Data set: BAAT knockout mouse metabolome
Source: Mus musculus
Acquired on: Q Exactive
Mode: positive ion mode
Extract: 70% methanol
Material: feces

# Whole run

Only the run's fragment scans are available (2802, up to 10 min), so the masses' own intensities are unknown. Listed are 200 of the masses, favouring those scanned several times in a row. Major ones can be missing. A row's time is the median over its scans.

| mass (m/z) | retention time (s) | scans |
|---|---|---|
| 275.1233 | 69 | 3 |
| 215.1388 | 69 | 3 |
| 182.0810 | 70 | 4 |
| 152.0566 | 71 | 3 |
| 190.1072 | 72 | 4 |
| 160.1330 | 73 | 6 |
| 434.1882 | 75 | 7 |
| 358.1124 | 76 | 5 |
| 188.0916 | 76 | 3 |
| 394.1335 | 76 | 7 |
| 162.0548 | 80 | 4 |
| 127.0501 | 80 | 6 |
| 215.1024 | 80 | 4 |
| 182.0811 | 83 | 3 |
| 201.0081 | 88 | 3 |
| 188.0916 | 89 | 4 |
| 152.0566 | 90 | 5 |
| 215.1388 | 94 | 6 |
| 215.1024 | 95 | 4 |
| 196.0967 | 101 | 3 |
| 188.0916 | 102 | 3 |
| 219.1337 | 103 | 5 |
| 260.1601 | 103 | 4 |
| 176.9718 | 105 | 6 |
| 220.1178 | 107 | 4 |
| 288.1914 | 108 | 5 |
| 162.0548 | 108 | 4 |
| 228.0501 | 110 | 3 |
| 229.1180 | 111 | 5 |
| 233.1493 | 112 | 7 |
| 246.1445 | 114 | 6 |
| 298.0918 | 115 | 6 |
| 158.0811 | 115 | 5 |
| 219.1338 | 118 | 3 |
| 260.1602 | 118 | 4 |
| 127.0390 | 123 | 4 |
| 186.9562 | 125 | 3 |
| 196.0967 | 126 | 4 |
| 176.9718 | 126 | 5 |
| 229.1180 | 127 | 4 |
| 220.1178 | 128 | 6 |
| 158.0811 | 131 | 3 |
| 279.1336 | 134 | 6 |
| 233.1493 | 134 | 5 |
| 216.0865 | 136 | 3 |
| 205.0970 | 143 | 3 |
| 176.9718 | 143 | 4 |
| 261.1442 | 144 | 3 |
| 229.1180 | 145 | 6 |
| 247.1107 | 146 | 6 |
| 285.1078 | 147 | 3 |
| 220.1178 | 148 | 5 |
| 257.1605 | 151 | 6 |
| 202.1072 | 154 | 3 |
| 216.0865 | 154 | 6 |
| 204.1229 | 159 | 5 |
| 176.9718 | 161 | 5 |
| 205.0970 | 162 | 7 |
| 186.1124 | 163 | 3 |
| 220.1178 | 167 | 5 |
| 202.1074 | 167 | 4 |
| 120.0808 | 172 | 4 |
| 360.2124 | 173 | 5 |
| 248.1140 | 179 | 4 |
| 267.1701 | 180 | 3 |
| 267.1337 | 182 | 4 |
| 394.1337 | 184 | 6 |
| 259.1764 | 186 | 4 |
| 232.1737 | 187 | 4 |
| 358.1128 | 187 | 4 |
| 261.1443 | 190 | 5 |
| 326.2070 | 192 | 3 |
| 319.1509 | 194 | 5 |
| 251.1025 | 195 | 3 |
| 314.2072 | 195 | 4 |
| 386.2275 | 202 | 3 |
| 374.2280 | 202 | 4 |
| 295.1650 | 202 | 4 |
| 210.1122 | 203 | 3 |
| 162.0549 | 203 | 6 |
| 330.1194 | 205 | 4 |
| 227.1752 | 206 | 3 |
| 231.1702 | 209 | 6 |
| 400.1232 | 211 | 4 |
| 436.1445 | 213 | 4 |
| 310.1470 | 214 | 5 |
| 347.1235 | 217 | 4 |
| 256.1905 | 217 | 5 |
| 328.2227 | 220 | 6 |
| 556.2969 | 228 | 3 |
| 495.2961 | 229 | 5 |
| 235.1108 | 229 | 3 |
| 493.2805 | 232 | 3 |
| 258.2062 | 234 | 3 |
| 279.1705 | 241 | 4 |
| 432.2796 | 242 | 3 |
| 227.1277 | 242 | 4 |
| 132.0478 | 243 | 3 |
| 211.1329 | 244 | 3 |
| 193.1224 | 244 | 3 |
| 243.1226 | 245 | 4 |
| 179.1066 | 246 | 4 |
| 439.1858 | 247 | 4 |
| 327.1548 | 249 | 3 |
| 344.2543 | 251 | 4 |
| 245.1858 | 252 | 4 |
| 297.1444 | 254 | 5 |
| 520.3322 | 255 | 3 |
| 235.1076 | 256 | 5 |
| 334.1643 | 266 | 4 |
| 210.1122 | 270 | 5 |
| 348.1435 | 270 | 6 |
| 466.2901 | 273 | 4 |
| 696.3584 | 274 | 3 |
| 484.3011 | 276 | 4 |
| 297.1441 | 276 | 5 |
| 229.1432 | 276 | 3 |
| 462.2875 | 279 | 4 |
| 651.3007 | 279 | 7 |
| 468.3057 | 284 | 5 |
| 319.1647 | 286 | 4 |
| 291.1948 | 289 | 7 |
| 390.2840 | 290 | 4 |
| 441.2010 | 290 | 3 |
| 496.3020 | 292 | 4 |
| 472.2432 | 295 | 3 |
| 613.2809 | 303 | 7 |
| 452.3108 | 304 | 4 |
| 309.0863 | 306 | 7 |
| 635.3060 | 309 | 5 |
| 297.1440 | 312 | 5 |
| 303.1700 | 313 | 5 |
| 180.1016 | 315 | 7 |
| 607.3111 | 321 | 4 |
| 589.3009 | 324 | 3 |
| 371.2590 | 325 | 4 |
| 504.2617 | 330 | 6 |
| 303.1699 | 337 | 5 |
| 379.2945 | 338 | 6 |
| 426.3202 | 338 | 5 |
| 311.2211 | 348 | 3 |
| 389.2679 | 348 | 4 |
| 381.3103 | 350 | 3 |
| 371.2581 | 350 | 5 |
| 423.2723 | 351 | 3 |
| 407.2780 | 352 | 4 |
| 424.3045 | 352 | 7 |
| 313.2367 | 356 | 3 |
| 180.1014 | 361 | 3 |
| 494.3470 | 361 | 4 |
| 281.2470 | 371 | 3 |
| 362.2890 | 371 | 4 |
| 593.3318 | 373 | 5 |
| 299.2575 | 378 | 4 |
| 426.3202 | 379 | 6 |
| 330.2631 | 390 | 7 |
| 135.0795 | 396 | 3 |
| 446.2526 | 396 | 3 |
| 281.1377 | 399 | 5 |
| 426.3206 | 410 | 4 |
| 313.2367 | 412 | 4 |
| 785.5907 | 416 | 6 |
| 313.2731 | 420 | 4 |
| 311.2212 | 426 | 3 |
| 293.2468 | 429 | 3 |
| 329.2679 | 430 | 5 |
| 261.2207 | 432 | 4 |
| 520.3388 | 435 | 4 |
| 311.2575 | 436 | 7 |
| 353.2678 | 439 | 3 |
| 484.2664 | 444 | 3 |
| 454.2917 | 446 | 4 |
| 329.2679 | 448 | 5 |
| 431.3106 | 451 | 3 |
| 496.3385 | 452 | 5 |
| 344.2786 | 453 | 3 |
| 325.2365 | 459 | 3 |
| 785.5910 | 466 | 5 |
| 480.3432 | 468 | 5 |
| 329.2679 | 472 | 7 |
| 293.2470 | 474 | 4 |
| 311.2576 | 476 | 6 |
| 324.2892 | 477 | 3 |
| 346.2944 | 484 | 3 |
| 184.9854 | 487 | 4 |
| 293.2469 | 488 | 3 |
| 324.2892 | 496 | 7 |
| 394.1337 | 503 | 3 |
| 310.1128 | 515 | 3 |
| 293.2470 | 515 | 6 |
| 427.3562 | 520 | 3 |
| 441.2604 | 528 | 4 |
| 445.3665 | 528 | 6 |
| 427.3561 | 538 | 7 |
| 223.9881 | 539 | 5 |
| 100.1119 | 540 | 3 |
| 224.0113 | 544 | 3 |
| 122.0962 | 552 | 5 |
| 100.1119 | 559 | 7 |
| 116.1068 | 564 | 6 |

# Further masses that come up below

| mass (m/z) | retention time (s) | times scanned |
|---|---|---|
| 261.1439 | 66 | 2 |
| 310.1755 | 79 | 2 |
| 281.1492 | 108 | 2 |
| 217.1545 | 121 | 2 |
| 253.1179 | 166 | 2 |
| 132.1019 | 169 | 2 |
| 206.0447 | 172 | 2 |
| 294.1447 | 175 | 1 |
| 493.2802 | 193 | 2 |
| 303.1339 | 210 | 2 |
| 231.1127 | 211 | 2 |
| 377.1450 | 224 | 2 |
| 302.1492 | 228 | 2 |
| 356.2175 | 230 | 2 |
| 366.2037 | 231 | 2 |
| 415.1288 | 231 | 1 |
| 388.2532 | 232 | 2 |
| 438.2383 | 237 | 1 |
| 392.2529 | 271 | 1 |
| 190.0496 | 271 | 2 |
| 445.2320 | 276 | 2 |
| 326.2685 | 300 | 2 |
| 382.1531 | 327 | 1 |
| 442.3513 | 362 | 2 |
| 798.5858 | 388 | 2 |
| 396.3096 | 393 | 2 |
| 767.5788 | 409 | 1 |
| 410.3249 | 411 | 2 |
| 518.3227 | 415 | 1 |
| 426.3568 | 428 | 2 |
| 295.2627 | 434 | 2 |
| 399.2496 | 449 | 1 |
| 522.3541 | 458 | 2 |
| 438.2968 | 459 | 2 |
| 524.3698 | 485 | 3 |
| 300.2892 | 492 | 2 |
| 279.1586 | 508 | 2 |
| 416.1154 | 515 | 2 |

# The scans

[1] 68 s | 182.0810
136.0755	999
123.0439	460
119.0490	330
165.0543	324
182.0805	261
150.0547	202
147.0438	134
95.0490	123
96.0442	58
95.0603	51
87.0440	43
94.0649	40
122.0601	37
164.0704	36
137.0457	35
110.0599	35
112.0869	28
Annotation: C9H11NO3, seen as [M+H]+. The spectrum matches Tyrosine, NC(Cc1ccc(O)cc1)C(=O)O (MSI level 2). Class: Organic acids and derivatives / Carboxylic acids and derivatives.
Annotated peaks: 95.0490 C6H7O+ loss of C3H5NO2; 119.0490 C8H7O+ loss of CH5NO2; 123.0439 C7H7O2+ loss of C2H5NO; 136.0755 C8H10NO+ loss of CH2O2; 147.0438 C9H7O2+ loss of H2O + NH3; 165.0543 C9H9O3+ loss of NH3; 182.0805 C9H12NO3+ precursor

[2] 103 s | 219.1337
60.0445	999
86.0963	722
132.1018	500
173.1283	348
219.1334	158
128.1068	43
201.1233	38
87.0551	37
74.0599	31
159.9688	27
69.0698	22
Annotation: [M+H]+ of Serylleucine (C9H18N2O4); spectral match. CC(C)CC(NC(=O)C(N)CO)C(=O)O No standard was run, so an isomer is possible. Compound class: Carboxylic acids and derivatives.
Annotated peaks: 60.0445 C2H6NO+; 69.0698 C5H9+; 74.0599 C3H8NO+; 86.0963 C5H12N+; 87.0551 C3H7N2O+; 128.1068 C7H14NO+ loss of C2H5NO3; 132.1018 C6H14NO2+ loss of C3H5NO2; 173.1283 C8H17N2O2+ loss of CH2O2; 201.1233 C9H17N2O3+ loss of H2O; 219.1334 C9H19N2O4+ precursor

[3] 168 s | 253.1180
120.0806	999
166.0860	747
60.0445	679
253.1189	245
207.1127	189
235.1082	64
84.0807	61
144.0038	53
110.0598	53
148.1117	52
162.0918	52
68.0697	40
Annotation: Level 3: C12H16N2O4 | [M+H]+ | Ser-phe or isomer | NC(CO)C(=O)NC(Cc1ccccc1)C(=O)O. (Organic acids and derivatives > Carboxylic acids and derivatives).
Annotated peaks: 60.0445 C2H6NO+; 84.0807 C5H10N+; 120.0806 C8H10N+; 162.0918 C10H12NO+ loss of C2H5NO3; 166.0860 C9H12NO2+ loss of C3H5NO2; 207.1127 C11H15N2O2+ loss of CH2O2; 235.1082 C12H15N2O3+ loss of H2O; 253.1189 C12H17N2O4+ precursor

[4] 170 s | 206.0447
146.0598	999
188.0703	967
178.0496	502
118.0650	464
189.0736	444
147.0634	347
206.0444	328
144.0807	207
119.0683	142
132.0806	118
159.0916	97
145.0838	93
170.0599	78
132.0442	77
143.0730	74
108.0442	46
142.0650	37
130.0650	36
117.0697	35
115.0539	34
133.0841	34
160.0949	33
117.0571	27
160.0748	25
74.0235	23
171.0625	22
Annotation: Tentatively xanthurenic acid, O=C(O)c1cc(O)c2cccc(O)c2n1 (C10H7NO4, [M+H]+).

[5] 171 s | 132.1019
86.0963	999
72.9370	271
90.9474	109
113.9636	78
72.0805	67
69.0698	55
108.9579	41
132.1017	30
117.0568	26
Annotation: Tentatively Isoleucine, CCC(C)C(N)C(=O)O or a related isomer (C6H13NO2, [M+H]+). Confidence 0.61. Likely class: Carboxylic acids and derivatives.
Annotated peaks: 69.0698 C5H9+ loss of CH5NO2; 72.0805 C4H10N+ loss of C2H4O2; 86.0963 C5H12N+ loss of CH2O2; 132.1017 C6H14NO2+ precursor

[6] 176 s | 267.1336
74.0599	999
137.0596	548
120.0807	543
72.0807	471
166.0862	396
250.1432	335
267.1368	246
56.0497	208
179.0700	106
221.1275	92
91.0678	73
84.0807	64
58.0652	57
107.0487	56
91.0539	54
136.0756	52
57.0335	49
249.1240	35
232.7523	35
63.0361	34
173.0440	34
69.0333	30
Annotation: Level 3: C13H18N2O4 | [M+H]+ | H-Thr-Phe-OH or isomer | CC(O)C(N)C(=O)NC(Cc1ccccc1)C(=O)O. (Carboxylic acids and derivatives).
Annotated peaks: 56.0497 C3H6N+; 57.0335 C3H5O+; 58.0652 C3H8N+; 72.0807 C4H10N+; 74.0599 C3H8NO+; 84.0807 C5H10N+; 91.0539 C7H7+; 120.0807 C8H10N+; 136.0756 C8H10NO+; 137.0596 C8H9O2+; 166.0862 C9H12NO2+; 179.0700 C10H11O3+ loss of C3H8N2O; 221.1275 C12H17N2O2+ loss of CH2O2

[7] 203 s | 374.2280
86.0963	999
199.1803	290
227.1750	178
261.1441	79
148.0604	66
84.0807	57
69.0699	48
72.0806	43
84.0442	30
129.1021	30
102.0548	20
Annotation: Tentatively Ile-Ile-Glu, CCC(C)C(N)C(=O)NC(C(=O)NC(CCC(=O)O)C(=O)O)C(C)CC or a related isomer (C17H31N3O6, [M+H]+). Confidence 0.51.
Annotated peaks: 69.0699 C5H9+; 72.0806 C4H10N+; 84.0807 C5H10N+; 86.0963 C5H12N+; 148.0604 C5H10NO4+; 199.1803 C11H23N2O+; 227.1750 C12H23N2O2+; 261.1441 C11H21N2O5+
Chance of each structure for C17H31N3O6 [M+H]+: 17% Ile-Ile-Glu, CCC(C)C(N)C(=O)NC(C(=O)NC(CCC(=O)O)C(=O)O)C(C)CC; 10% Leu-Leu-Glu, CC(C)CC(N)C(=O)NC(CC(C)C)C(=O)NC(CCC(=O)O)C(=O)O; 7% Ile-Leu-Glu, CCC(C)C(N)C(=O)NC(CC(C)C)C(=O)NC(CCC(=O)O)C(=O)O; 5% Leu-Ile-Glu, CCC(C)C(NC(=O)C(N)CC(C)C)C(=O)NC(CCC(=O)O)C(=O)O; 61% something else

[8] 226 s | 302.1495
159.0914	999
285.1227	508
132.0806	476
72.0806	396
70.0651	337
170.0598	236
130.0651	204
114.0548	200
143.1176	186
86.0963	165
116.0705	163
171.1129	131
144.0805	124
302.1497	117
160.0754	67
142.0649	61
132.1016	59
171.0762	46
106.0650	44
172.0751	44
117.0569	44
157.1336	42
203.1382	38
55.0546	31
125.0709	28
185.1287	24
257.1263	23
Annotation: [M+H]+ of C16H19N3O3; probably trp-pro, NC(Cc1c[nH]c2ccccc12)C(=O)N1CCCC1C(=O)O or a near isomer. Confidence 0.80. Likely class: Carboxylic acids and derivatives.
Annotated peaks: 70.0651 C4H8N+; 72.0806 C4H10N+; 86.0963 C5H12N+; 106.0650 C7H8N+; 114.0548 C5H8NO2+; 116.0705 C5H10NO2+; 130.0651 C9H8N+; 132.0806 C9H10N+; 132.1016 C6H14NO2+; 142.0649 C10H8N+; 143.1176 C7H15N2O+; 144.0805 C10H10N+; 159.0914 C10H11N2+; 160.0754 C10H10NO+; 170.0598 C11H8NO+; 171.0762 C7H11N2O3+; 171.1129 C8H15N2O2+; 172.0751 C11H10NO+; 285.1227 C16H17N2O3+ loss of NH3; 302.1497 C16H20N3O3+ precursor

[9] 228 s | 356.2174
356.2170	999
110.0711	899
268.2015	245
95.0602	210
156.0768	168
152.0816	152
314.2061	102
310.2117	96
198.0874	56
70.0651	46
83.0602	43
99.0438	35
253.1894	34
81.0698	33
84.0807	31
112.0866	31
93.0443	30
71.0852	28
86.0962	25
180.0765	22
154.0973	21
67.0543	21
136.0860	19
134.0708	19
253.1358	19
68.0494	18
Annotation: [M+H]+ of C17H29N3O5, probably N(alpha)-acetyl-N(tele)-(1,4-dihydroxynonan-3-yl)-histidine, CCCCCC(O)C(CCO)n1cnc(CC(NC(C)=O)C(=O)O)c1. Confidence 0.77. Likely class: Carboxylic acids and derivatives.
Annotated peaks: 70.0651 C4H8N+; 83.0602 C4H7N2+; 95.0602 C5H7N2+; 110.0711 C5H8N3+ histidine immonium; 152.0816 C7H10N3O+; 156.0768 C6H10N3O2+; 198.0874 C8H12N3O3+ (*n1cnc(CC(NC(C)=O)C(=O)O)c1); 268.2015 C14H26N3O2+ loss of C3H4O3; 310.2117 C16H28N3O3+ loss of CH2O2; 314.2061 C15H28N3O4+ loss of C2H2O; 356.2170 C17H30N3O5+ precursor
Chance of each structure for C17H29N3O5 [M+H]+: 77% N(alpha)-acetyl-N(tele)-(1,4-dihydroxynonan-3-yl)-histidine, CCCCCC(O)C(CCO)n1cnc(CC(NC(C)=O)C(=O)O)c1; 23% something else

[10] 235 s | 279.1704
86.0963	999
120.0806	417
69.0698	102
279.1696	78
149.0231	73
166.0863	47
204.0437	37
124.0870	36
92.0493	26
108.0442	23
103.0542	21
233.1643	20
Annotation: [M+H]+ of H-Leu-Phe-OH (C15H22N2O3); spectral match. CC(C)CC(N)C(=O)NC(Cc1ccccc1)C(=O)O No standard was run, so an isomer is possible. Belongs to Organic acids and derivatives / Carboxylic acids and derivatives.
Annotated peaks: 69.0698 C5H9+; 86.0963 C5H12N+; 120.0806 C8H10N+; 149.0231 C8H5O3+; 166.0863 C9H12NO2+; 279.1696 C15H23N2O3+ precursor

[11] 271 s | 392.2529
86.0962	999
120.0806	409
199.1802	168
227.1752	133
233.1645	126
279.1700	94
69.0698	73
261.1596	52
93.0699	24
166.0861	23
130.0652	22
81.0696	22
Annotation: Tentatively Leu-Leu-Phe, CC(C)CC(N)C(=O)NC(CC(C)C)C(=O)NC(Cc1ccccc1)C(=O)O or a related isomer (C21H33N3O4, [M+H]+). Confidence 0.52. Likely class: Polypeptides.
Annotated peaks: 69.0698 C5H9+; 86.0962 C5H12N+; 120.0806 C8H10N+; 199.1802 C11H23N2O+; 227.1752 C12H23N2O2+; 233.1645 C14H21N2O+; 261.1596 C15H21N2O2+; 279.1700 C15H23N2O3+
Chance of each structure for C21H33N3O4 [M+H]+: 21% Leu-Leu-Phe, CC(C)CC(N)C(=O)NC(CC(C)C)C(=O)NC(Cc1ccccc1)C(=O)O; 5% Ile-Leu-Phe, CCC(C)C(N)C(=O)NC(CC(C)C)C(=O)NC(Cc1ccccc1)C(=O)O; 5% Leu-Ile-Phe, CCC(C)C(NC(=O)C(N)CC(C)C)C(=O)NC(Cc1ccccc1)C(=O)O; 4% Ile-Ile-Phe, CCC(C)C(N)C(=O)NC(C(=O)NC(Cc1ccccc1)C(=O)O)C(C)CC; 65% something else

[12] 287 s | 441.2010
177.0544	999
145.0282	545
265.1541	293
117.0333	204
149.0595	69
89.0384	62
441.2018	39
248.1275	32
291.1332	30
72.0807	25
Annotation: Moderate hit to Diferuloyl putrescine, COc1cc(C=CC(=O)NCCCCNC(=O)C=Cc2ccc(O)c(OC)c2)ccc1O; C24H28N2O6 as [M+H]+. The formula is firmer than the structure. Compound class: Phenols.
Annotated peaks: 117.0333 C8H5O+; 145.0282 C9H5O2+; 149.0595 C9H9O2+; 177.0544 C10H9O3+; 248.1275 C14H18NO3+; 265.1541 C14H21N2O3+; 291.1332 C15H19N2O4+; 441.2018 C24H29N2O6+ precursor

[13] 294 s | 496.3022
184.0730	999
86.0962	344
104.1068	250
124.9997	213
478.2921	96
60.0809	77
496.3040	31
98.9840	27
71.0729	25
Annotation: [M+H]+ of PC 15:0, C23H46NO8P. Confidence 0.95.
Annotated peaks: 60.0809 C3H10N+; 86.0962 C5H12N+; 104.1068 C5H14NO+; 124.9997 C2H6O4P+; 184.0730 C5H15NO4P+; 478.2921 C23H45NO7P+ loss of H2O; 496.3040 C23H47NO8P+ precursor

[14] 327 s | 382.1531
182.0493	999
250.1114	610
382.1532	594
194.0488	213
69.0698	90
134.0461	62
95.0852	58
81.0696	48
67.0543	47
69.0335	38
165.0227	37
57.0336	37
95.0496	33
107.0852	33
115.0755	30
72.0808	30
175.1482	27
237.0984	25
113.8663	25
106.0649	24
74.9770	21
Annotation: [M+H]+ of C16H23N5O4S, probably CSc1nc(NCC=C(C)C)c2ncn(C3OC(CO)C(O)C3O)c2n1. Confidence 0.77. Likely class: Purine nucleosides.
Annotated peaks: 67.0543 C5H7+; 69.0698 C5H9+ (*CC=C(C)C); 81.0696 C6H9+; 95.0852 C7H11+; 134.0461 C5H4N5+; 182.0493 C6H8N5S+; 250.1114 C11H16N5S+ (*n1cnc2c(NCC=C(C)C)nc(SC)nc21); 382.1532 C16H24N5O4S+ precursor
Chance of each structure for C16H23N5O4S [M+H]+: 77% CSc1nc(NCC=C(C)C)c2ncn(C3OC(CO)C(O)C3O)c2n1; 23% something else

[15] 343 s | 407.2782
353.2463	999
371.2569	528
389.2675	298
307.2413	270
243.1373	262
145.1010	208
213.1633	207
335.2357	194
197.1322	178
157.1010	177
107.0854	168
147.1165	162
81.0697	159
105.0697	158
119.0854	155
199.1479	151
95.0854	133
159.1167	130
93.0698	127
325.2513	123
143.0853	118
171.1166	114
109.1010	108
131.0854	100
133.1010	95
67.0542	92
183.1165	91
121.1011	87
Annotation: 3-alpha-7-beta-12-keto, C24H38O5, [M+H]+, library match (level 2). SMILES CC(CCC(=O)O)C1CCC2C3C(O)CC4CC(O)CCC4(C)C3CC(=O)C12C Isomers are not excluded. Class: Lipids and lipid-like molecules / Steroids and steroid derivatives.
Annotated peaks: 81.0697 C6H9+; 93.0698 C7H9+; 95.0854 C7H11+; 105.0697 C8H9+; 107.0854 C8H11+; 109.1010 C8H13+; 119.0854 C9H11+; 121.1011 C9H13+; 131.0854 C10H11+; 133.1010 C10H13+; 143.0853 C11H11+; 145.1010 C11H13+; 147.1165 C11H15+; 157.1010 C12H13+; 159.1167 C12H15+; 171.1166 C13H15+; 183.1165 C14H15+; 197.1322 C15H17+; 199.1479 C15H19+; 213.1633 C16H21+; 307.2413 C23H31+; 325.2513 C23H33O+; 335.2357 C24H31O+; 353.2463 C24H33O2+ loss of 3 H2O; 371.2569 C24H35O3+ loss of 2 H2O; 389.2675 C24H37O4+ loss of H2O

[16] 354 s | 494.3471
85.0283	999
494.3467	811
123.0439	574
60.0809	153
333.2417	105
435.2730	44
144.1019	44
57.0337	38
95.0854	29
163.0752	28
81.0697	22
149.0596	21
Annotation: [M+H]+ of CAR 21:4;O2, C28H47NO6 (rule-based lipid annotation). Only the carbons, unsaturation and extra oxygens of the chain are known.
Annotated peaks: 60.0809 C3H10N+; 85.0283 C4H5O2+; 123.0439 C7H7O2+; 144.1019 C7H14NO2+; 333.2417 C21H33O3+; 435.2730 C25H39O6+ loss of C3H9N; 494.3467 C28H48NO6+ precursor

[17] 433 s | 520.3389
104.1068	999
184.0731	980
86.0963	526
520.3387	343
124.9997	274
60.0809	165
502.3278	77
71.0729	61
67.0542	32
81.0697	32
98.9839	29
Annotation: lysophosphatidylcholine; LPC 18:2; C26H50NO7P; [M+H]+. The chain is known only by its carbons and double bonds.
Annotated peaks: 60.0809 C3H10N+; 86.0963 C5H12N+; 104.1068 C5H14NO+; 124.9997 C2H6O4P+; 184.0731 C5H15NO4P+; 502.3278 C26H49NO6P+ loss of H2O; 520.3387 C26H51NO7P+ precursor

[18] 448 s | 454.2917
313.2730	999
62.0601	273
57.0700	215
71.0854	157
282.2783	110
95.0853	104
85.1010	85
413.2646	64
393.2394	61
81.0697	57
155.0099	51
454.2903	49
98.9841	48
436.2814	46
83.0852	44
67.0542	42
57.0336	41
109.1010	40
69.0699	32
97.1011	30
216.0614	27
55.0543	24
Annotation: Level 3: LPE 16:0 | C21H44NO7P | [M+H]+.
Annotated peaks: 57.0336 C3H5O+; 57.0700 C4H9+; 62.0601 C2H8NO+; 67.0542 C5H7+; 71.0854 C5H11+; 81.0697 C6H9+; 83.0852 C6H11+; 85.1010 C6H13+; 95.0853 C7H11+; 98.9841 H4O4P+; 155.0099 C3H8O5P+; 282.2783 C18H36NO+; 313.2730 C19H37O3+; 393.2394 C19H38O6P+ loss of C2H7NO; 413.2646 C19H42O7P+ loss of C2H3N; 436.2814 C21H43NO6P+ loss of H2O; 454.2903 C21H45NO7P+ precursor

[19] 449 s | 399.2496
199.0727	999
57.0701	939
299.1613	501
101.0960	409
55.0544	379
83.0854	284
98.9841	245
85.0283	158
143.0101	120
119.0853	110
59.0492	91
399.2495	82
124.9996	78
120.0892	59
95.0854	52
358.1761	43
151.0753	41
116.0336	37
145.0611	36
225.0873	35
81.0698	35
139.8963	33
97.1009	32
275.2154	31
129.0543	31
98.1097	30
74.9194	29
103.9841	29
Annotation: Tri(butoxyethyl)phosphate, CCCCOCCOP(=O)(OCCOCCCC)OCCOCCCC; C18H39O7P, [M+H]+. No standard was run. Confidence 0.96. Likely class: Organic phosphoric acids and derivatives.
Annotated peaks: 55.0544 C4H7+; 57.0701 C4H9+ (*CCCC); 59.0492 C3H7O+; 83.0854 C6H11+; 85.0283 C4H5O2+; 95.0854 C7H11+; 98.9841 H4O4P+; 101.0960 C6H13O+ (*CCOCCCC); 119.0853 C9H11+; 124.9996 C2H6O4P+; 143.0101 C2H8O5P+; 151.0753 C9H11O2+; 199.0727 C6H16O5P+; 299.1613 C12H28O6P+ (*OP(=O)(OCCOCCCC)OCCOCCCC); 399.2495 C18H40O7P+ precursor
Chance of each structure for C18H39O7P [M+H]+: 96% Tri(butoxyethyl)phosphate, CCCCOCCOP(=O)(OCCOCCCC)OCCOCCCC; 4% something else

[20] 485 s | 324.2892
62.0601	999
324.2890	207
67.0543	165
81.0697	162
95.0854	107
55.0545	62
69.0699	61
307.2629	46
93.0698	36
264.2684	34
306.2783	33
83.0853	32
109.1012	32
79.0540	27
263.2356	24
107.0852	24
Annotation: [M+H]+ of NAE 18:2, C20H37NO2. Confidence 0.99.
Annotated peaks: 55.0545 C4H7+; 62.0601 C2H8NO+; 67.0543 C5H7+; 69.0699 C5H9+; 81.0697 C6H9+; 95.0854 C7H11+; 307.2629 C20H35O2+ loss of NH3; 324.2890 C20H38NO2+ precursor

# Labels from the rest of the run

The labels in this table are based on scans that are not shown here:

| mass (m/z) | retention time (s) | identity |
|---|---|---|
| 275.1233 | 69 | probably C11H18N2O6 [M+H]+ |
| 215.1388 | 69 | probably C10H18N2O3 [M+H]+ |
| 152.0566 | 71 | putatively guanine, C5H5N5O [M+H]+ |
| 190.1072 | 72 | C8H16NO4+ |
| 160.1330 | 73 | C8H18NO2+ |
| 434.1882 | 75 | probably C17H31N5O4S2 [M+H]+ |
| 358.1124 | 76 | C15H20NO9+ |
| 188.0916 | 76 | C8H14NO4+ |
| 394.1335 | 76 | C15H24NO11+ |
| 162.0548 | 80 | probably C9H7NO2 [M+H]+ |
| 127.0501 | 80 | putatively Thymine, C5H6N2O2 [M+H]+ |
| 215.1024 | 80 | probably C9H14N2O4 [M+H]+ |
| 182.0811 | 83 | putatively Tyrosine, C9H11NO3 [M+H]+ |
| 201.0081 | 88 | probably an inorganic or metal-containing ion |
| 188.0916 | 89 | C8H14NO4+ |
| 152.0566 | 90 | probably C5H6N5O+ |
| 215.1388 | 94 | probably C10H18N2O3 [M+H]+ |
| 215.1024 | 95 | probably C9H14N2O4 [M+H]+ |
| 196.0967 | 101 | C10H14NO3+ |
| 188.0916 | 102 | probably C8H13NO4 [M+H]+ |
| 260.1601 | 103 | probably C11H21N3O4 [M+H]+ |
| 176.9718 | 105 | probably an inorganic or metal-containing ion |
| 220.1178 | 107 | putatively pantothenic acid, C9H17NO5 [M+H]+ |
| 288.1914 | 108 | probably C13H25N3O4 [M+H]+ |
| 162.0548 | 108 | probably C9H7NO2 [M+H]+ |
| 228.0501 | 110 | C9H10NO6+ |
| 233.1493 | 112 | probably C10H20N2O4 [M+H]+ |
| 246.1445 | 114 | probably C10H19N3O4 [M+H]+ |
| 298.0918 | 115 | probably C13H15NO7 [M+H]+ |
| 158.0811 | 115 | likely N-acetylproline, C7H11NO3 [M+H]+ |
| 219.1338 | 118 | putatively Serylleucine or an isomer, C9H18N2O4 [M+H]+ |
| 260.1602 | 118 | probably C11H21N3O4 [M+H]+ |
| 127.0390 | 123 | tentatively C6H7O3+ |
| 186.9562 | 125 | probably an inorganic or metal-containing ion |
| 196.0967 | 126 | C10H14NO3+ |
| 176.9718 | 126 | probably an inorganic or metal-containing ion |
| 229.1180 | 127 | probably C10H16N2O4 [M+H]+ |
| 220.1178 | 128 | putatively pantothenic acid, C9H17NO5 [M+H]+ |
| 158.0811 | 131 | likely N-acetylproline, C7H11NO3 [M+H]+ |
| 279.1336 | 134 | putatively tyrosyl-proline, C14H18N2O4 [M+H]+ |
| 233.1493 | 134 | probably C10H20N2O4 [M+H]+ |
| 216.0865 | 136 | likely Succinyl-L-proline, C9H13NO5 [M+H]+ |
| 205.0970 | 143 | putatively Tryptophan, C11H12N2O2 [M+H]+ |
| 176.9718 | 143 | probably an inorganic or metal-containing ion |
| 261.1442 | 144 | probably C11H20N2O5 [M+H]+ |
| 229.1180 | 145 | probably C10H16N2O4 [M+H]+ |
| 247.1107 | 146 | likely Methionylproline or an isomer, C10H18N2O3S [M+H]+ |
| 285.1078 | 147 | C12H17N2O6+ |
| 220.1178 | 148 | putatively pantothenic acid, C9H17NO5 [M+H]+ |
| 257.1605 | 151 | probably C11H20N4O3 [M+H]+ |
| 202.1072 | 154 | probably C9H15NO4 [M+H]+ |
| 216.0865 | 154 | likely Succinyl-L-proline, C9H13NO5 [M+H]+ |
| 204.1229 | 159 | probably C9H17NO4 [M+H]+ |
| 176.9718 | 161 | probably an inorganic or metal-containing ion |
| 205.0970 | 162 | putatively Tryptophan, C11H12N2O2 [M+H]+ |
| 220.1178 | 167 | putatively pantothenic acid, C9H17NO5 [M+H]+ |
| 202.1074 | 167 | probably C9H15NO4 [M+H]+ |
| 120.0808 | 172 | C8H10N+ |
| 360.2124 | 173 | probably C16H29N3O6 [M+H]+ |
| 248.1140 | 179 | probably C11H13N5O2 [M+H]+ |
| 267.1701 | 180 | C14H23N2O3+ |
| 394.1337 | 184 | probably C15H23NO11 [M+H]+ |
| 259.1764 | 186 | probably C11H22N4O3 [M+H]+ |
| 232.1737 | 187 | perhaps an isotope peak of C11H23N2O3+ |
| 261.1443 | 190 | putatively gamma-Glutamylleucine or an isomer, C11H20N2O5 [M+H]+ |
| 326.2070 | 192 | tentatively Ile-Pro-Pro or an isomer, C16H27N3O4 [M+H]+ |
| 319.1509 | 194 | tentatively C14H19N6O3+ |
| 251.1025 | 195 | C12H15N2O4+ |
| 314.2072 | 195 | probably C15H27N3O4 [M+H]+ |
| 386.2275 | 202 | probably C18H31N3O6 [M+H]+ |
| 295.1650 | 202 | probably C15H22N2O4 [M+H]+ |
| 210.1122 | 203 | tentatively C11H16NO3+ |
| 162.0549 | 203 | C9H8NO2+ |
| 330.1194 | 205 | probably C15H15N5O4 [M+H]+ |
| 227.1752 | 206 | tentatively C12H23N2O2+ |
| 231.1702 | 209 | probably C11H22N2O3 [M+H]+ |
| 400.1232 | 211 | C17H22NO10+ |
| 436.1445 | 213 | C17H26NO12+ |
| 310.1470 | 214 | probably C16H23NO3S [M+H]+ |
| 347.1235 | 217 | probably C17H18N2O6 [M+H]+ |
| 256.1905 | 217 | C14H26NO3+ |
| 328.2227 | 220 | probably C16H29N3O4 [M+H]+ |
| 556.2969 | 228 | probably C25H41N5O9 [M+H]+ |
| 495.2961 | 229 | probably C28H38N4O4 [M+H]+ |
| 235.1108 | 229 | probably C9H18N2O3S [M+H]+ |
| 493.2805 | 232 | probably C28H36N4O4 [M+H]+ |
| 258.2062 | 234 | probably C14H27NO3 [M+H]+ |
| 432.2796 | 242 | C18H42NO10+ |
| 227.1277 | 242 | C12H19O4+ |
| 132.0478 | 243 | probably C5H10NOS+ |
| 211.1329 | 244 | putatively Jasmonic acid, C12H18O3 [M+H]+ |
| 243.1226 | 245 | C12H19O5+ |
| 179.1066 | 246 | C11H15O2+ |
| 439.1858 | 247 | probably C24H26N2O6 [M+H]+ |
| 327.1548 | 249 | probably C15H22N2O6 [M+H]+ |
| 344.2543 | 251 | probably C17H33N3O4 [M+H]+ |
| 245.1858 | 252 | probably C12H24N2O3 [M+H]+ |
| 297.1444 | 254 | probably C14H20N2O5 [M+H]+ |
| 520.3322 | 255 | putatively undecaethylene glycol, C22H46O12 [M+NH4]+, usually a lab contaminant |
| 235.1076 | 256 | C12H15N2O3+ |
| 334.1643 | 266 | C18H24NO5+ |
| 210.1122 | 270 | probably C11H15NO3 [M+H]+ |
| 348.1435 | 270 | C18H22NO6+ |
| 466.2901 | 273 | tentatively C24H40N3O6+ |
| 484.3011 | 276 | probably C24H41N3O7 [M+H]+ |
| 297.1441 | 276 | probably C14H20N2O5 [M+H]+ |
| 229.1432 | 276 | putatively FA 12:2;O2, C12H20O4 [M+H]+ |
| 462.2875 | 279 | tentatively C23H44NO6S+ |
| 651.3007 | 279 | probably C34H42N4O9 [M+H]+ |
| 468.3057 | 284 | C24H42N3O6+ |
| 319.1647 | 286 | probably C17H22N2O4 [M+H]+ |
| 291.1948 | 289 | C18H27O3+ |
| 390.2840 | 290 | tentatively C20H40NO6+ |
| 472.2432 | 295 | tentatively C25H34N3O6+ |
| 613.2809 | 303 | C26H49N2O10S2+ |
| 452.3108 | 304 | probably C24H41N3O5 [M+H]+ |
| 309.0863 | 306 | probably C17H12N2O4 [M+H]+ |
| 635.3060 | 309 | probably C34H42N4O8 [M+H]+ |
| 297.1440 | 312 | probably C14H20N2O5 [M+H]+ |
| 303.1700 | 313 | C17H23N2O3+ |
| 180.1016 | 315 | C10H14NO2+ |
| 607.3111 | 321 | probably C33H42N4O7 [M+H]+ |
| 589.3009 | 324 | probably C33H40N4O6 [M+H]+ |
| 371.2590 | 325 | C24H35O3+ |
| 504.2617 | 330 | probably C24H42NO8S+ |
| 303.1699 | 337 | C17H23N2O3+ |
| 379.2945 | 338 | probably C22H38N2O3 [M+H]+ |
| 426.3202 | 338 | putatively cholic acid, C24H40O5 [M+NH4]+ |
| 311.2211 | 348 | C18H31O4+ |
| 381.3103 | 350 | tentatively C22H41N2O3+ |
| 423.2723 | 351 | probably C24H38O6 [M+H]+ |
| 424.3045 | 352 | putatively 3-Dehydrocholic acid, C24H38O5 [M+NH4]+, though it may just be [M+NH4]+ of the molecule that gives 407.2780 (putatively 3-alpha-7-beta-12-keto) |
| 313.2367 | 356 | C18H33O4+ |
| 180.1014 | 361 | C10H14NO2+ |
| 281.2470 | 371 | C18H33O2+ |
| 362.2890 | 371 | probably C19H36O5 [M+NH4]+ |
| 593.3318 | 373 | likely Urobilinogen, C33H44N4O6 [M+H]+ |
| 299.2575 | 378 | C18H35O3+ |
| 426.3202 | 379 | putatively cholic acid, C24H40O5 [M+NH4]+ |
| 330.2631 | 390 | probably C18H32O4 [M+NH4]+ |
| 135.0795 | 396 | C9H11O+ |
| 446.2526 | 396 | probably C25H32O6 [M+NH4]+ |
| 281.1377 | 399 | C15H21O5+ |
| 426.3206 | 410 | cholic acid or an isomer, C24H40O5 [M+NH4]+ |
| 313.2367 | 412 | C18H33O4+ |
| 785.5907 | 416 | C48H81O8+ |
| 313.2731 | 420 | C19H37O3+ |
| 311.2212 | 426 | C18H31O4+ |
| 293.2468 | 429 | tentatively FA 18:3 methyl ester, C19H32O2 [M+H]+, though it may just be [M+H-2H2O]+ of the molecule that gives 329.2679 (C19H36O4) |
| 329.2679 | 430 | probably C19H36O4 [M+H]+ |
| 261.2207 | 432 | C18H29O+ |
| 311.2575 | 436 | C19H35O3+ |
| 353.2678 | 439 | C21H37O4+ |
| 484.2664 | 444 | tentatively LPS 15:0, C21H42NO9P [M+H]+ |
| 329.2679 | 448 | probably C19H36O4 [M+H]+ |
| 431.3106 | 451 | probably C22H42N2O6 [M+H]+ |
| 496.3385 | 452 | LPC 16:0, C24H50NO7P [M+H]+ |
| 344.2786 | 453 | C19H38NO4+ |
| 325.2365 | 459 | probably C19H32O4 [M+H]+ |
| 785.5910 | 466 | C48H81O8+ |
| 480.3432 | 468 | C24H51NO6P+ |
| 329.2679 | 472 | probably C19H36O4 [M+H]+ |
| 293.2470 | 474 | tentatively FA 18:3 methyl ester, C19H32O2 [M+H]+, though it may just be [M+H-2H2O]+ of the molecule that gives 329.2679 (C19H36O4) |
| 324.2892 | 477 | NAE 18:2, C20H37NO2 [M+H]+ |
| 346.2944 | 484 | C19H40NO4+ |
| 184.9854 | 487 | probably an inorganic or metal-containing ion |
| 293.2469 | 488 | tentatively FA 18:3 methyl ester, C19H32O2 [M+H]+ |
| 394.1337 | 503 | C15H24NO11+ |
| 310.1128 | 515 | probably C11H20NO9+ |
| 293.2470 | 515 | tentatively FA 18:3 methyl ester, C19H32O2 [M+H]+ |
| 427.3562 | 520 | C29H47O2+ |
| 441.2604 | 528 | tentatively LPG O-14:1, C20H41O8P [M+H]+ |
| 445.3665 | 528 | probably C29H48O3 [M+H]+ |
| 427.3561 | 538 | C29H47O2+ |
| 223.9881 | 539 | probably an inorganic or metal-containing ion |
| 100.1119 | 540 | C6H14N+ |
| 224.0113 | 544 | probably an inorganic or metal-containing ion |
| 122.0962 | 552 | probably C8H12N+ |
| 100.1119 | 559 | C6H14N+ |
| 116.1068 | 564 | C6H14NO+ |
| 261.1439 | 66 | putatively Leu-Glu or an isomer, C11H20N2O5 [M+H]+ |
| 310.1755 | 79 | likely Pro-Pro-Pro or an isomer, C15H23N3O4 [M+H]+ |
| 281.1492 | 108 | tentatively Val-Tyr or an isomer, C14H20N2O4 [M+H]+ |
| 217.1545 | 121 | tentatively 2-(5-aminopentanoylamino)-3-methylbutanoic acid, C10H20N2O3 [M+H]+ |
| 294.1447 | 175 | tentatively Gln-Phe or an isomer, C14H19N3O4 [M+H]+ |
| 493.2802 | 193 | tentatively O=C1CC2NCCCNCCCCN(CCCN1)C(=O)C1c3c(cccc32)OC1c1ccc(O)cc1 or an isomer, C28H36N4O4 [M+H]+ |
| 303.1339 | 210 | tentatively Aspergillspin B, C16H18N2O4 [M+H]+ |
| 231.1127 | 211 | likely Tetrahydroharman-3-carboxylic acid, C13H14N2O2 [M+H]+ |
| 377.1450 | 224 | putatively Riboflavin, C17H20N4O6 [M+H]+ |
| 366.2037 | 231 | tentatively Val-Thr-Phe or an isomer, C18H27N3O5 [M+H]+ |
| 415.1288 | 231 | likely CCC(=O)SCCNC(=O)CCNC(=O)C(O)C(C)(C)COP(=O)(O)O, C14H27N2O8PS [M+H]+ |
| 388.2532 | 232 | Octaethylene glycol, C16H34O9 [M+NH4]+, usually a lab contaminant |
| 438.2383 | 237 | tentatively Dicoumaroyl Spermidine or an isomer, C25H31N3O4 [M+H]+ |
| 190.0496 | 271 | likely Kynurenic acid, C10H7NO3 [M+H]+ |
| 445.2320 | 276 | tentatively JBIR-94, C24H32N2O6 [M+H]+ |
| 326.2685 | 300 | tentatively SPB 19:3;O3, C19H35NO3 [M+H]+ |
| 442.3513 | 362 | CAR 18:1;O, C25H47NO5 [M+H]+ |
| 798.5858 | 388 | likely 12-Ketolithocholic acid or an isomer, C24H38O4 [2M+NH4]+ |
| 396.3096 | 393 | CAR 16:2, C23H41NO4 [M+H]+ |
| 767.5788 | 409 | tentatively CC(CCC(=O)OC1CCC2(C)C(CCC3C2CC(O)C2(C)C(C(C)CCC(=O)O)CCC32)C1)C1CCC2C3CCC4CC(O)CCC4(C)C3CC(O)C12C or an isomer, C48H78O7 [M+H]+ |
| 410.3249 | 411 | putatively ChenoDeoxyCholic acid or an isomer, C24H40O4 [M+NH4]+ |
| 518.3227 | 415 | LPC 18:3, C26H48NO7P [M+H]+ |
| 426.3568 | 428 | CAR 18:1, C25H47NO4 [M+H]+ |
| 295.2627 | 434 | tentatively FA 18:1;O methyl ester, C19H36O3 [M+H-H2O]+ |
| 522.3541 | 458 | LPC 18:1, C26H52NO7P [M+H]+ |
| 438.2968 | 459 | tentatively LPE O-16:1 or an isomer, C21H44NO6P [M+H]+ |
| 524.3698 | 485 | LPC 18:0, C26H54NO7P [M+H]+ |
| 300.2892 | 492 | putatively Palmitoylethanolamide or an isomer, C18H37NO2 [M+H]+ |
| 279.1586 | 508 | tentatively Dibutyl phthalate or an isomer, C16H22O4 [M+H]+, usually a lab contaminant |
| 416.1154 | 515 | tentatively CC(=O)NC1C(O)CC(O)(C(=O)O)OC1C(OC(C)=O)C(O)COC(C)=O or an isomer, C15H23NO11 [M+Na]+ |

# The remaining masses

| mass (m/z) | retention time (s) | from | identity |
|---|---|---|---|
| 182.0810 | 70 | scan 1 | putatively Tyrosine, C9H11NO3 [M+H]+ |
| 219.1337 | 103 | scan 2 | putatively Serylleucine or an isomer, C9H18N2O4 [M+H]+ |
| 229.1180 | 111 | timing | probably [M+H-NH3]+ of the molecule that gives 246.1445 (C10H19N3O4) |
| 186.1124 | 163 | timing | probably [M+H-H2O]+ of the molecule that gives 204.1229 (C9H17NO4) |
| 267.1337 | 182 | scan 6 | tentatively H-Thr-Phe-OH or an isomer, C13H18N2O4 [M+H]+ |
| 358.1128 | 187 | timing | probably [M+H-2H2O]+ of the molecule that gives 394.1337 (C15H23NO11) |
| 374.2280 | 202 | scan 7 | tentatively Ile-Ile-Glu or an isomer, C17H31N3O6 [M+H]+ |
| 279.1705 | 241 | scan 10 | putatively H-Leu-Phe-OH or an isomer, C15H22N2O3 [M+H]+ |
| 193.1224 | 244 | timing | probably [M+H-H2O]+ of the molecule that gives 211.1329 (putatively Jasmonic acid) |
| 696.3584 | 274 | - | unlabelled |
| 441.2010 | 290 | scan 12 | tentatively Diferuloyl putrescine or an isomer, C24H28N2O6 [M+H]+ |
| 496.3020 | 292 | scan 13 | PC 15:0, C23H46NO8P [M+H]+ |
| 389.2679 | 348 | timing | probably [M+H-H2O]+ of the molecule that gives 407.2780 (putatively 3-alpha-7-beta-12-keto) |
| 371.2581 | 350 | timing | probably [M+H-2H2O]+ of the molecule that gives 407.2780 (putatively 3-alpha-7-beta-12-keto) |
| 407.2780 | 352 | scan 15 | putatively 3-alpha-7-beta-12-keto, C24H38O5 [M+H]+ |
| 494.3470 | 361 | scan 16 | CAR 21:4;O2, C28H47NO6 [M+H]+ |
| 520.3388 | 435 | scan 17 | LPC 18:2, C26H50NO7P [M+H]+ |
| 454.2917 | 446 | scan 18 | LPE 16:0, C21H44NO7P [M+H]+ |
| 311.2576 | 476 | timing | probably [M+H-H2O]+ of the molecule that gives 329.2679 (C19H36O4) |
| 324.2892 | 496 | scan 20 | NAE 18:2, C20H37NO2 [M+H]+ |
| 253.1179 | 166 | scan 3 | tentatively Ser-phe or an isomer, C12H16N2O4 [M+H]+ |
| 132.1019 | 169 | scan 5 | tentatively Isoleucine or an isomer, C6H13NO2 [M+H]+ |
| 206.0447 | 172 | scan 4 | tentatively xanthurenic acid, C10H7NO4 [M+H]+ |
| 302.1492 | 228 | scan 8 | likely trp-pro or an isomer, C16H19N3O3 [M+H]+ |
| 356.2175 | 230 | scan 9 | likely N(alpha)-acetyl-N(tele)-(1,4-dihydroxynonan-3-yl)-histidine, C17H29N3O5 [M+H]+ |
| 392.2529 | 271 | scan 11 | tentatively Leu-Leu-Phe or an isomer, C21H33N3O4 [M+H]+ |
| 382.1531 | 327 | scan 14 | likely CSc1nc(NCC=C(C)C)c2ncn(C3OC(CO)C(O)C3O)c2n1, C16H23N5O4S [M+H]+ |
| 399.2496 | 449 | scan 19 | Tri(butoxyethyl)phosphate, C18H39O7P [M+H]+, usually a lab contaminant |

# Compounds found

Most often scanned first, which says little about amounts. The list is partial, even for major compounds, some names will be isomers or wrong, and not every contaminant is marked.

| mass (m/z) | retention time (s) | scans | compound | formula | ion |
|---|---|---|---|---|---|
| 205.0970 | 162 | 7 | putatively Tryptophan | C11H12N2O2 | [M+H]+ |
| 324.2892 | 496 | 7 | NAE 18:2 | C20H37NO2 | [M+H]+ |
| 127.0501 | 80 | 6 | putatively Thymine | C5H6N2O2 | [M+H]+ |
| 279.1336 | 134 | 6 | putatively tyrosyl-proline | C14H18N2O4 | [M+H]+ |
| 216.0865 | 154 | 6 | likely Succinyl-L-proline | C9H13NO5 | [M+H]+ |
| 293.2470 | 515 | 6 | tentatively FA 18:3 methyl ester | C19H32O2 | [M+H]+ |
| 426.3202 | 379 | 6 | putatively cholic acid | C24H40O5 | [M+NH4]+ |
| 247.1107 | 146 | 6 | likely Methionylproline or an isomer | C10H18N2O3S | [M+H]+ |
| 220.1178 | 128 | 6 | putatively pantothenic acid | C9H17NO5 | [M+H]+ |
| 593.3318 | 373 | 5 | likely Urobilinogen | C33H44N4O6 | [M+H]+ |
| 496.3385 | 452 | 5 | LPC 16:0 | C24H50NO7P | [M+H]+ |
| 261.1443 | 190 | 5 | putatively gamma-Glutamylleucine or an isomer | C11H20N2O5 | [M+H]+ |
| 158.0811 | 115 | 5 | likely N-acetylproline | C7H11NO3 | [M+H]+ |
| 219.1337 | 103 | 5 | putatively Serylleucine or an isomer | C9H18N2O4 | [M+H]+ |
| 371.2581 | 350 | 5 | putatively 3-alpha-7-beta-12-keto | C24H38O5 | probably [M+H-2H2O]+ |
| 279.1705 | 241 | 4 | putatively H-Leu-Phe-OH or an isomer | C15H22N2O3 | [M+H]+ |
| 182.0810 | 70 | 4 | putatively Tyrosine | C9H11NO3 | [M+H]+ |
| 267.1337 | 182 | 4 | tentatively H-Thr-Phe-OH or an isomer | C13H18N2O4 | [M+H]+ |
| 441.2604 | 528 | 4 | tentatively LPG O-14:1 | C20H41O8P | [M+H]+ |
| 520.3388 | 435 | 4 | LPC 18:2 | C26H50NO7P | [M+H]+ |
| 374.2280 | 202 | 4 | tentatively Ile-Ile-Glu or an isomer | C17H31N3O6 | [M+H]+ |
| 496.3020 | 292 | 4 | PC 15:0 | C23H46NO8P | [M+H]+ |
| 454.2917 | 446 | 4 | LPE 16:0 | C21H44NO7P | [M+H]+ |
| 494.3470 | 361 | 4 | CAR 21:4;O2 | C28H47NO6 | [M+H]+ |
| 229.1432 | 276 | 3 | putatively FA 12:2;O2 | C12H20O4 | [M+H]+ |
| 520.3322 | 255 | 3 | putatively undecaethylene glycol, usually a lab contaminant | C22H46O12 | [M+NH4]+ |
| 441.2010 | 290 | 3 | tentatively Diferuloyl putrescine or an isomer | C24H28N2O6 | [M+H]+ |
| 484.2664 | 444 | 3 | tentatively LPS 15:0 | C21H42NO9P | [M+H]+ |
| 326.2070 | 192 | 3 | tentatively Ile-Pro-Pro or an isomer | C16H27N3O4 | [M+H]+ |
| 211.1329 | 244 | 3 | putatively Jasmonic acid | C12H18O3 | [M+H]+ |
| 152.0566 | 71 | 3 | putatively guanine | C5H5N5O | [M+H]+ |
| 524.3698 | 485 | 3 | LPC 18:0 | C26H54NO7P | [M+H]+ |
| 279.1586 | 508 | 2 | tentatively Dibutyl phthalate or an isomer, usually a lab contaminant | C16H22O4 | [M+H]+ |
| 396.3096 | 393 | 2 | CAR 16:2 | C23H41NO4 | [M+H]+ |
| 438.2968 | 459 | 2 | tentatively LPE O-16:1 or an isomer | C21H44NO6P | [M+H]+ |
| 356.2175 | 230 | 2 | likely N(alpha)-acetyl-N(tele)-(1,4-dihydroxynonan-3-yl)-histidine | C17H29N3O5 | [M+H]+ |
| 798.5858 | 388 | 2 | likely 12-Ketolithocholic acid or an isomer | C24H38O4 | [2M+NH4]+ |
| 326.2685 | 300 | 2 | tentatively SPB 19:3;O3 | C19H35NO3 | [M+H]+ |
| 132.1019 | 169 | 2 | tentatively Isoleucine or an isomer | C6H13NO2 | [M+H]+ |
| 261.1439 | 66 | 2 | putatively Leu-Glu or an isomer | C11H20N2O5 | [M+H]+ |
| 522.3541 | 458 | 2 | LPC 18:1 | C26H52NO7P | [M+H]+ |
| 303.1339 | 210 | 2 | tentatively Aspergillspin B | C16H18N2O4 | [M+H]+ |
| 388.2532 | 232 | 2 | Octaethylene glycol, usually a lab contaminant | C16H34O9 | [M+NH4]+ |
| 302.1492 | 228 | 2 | likely trp-pro or an isomer | C16H19N3O3 | [M+H]+ |
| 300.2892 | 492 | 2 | putatively Palmitoylethanolamide or an isomer | C18H37NO2 | [M+H]+ |
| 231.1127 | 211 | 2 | likely Tetrahydroharman-3-carboxylic acid | C13H14N2O2 | [M+H]+ |
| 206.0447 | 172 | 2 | tentatively xanthurenic acid | C10H7NO4 | [M+H]+ |
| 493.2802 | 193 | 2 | tentatively O=C1CC2NCCCNCCCCN(CCCN1)C(=O)C1c3c(cccc32)OC1c1ccc(O)cc1 or an isomer | C28H36N4O4 | [M+H]+ |
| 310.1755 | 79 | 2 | likely Pro-Pro-Pro or an isomer | C15H23N3O4 | [M+H]+ |
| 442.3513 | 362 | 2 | CAR 18:1;O | C25H47NO5 | [M+H]+ |
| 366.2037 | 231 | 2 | tentatively Val-Thr-Phe or an isomer | C18H27N3O5 | [M+H]+ |
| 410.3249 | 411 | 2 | putatively ChenoDeoxyCholic acid or an isomer | C24H40O4 | [M+NH4]+ |
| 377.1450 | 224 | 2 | putatively Riboflavin | C17H20N4O6 | [M+H]+ |
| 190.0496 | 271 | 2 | likely Kynurenic acid | C10H7NO3 | [M+H]+ |
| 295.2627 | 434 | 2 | tentatively FA 18:1;O methyl ester | C19H36O3 | [M+H-H2O]+ |
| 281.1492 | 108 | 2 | tentatively Val-Tyr or an isomer | C14H20N2O4 | [M+H]+ |
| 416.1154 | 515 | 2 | tentatively CC(=O)NC1C(O)CC(O)(C(=O)O)OC1C(OC(C)=O)C(O)COC(C)=O or an isomer | C15H23NO11 | [M+Na]+ |
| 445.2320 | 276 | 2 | tentatively JBIR-94 | C24H32N2O6 | [M+H]+ |
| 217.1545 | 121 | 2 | tentatively 2-(5-aminopentanoylamino)-3-methylbutanoic acid | C10H20N2O3 | [M+H]+ |
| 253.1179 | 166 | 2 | tentatively Ser-phe or an isomer | C12H16N2O4 | [M+H]+ |
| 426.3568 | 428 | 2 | CAR 18:1 | C25H47NO4 | [M+H]+ |
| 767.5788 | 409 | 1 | tentatively CC(CCC(=O)OC1CCC2(C)C(CCC3C2CC(O)C2(C)C(C(C)CCC(=O)O)CCC32)C1)C1CCC2C3CCC4CC(O)CCC4(C)C3CC(O)C12C or an isomer | C48H78O7 | [M+H]+ |
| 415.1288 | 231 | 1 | likely CCC(=O)SCCNC(=O)CCNC(=O)C(O)C(C)(C)COP(=O)(O)O | C14H27N2O8PS | [M+H]+ |
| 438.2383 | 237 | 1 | tentatively Dicoumaroyl Spermidine or an isomer | C25H31N3O4 | [M+H]+ |
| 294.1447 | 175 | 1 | tentatively Gln-Phe or an isomer | C14H19N3O4 | [M+H]+ |
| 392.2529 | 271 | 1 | tentatively Leu-Leu-Phe or an isomer | C21H33N3O4 | [M+H]+ |
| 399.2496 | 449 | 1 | Tri(butoxyethyl)phosphate, usually a lab contaminant | C18H39O7P | [M+H]+ |
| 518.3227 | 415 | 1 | LPC 18:3 | C26H48NO7P | [M+H]+ |
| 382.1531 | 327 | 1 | likely CSc1nc(NCC=C(C)C)c2ncn(C3OC(CO)C(O)C3O)c2n1 | C16H23N5O4S | [M+H]+ |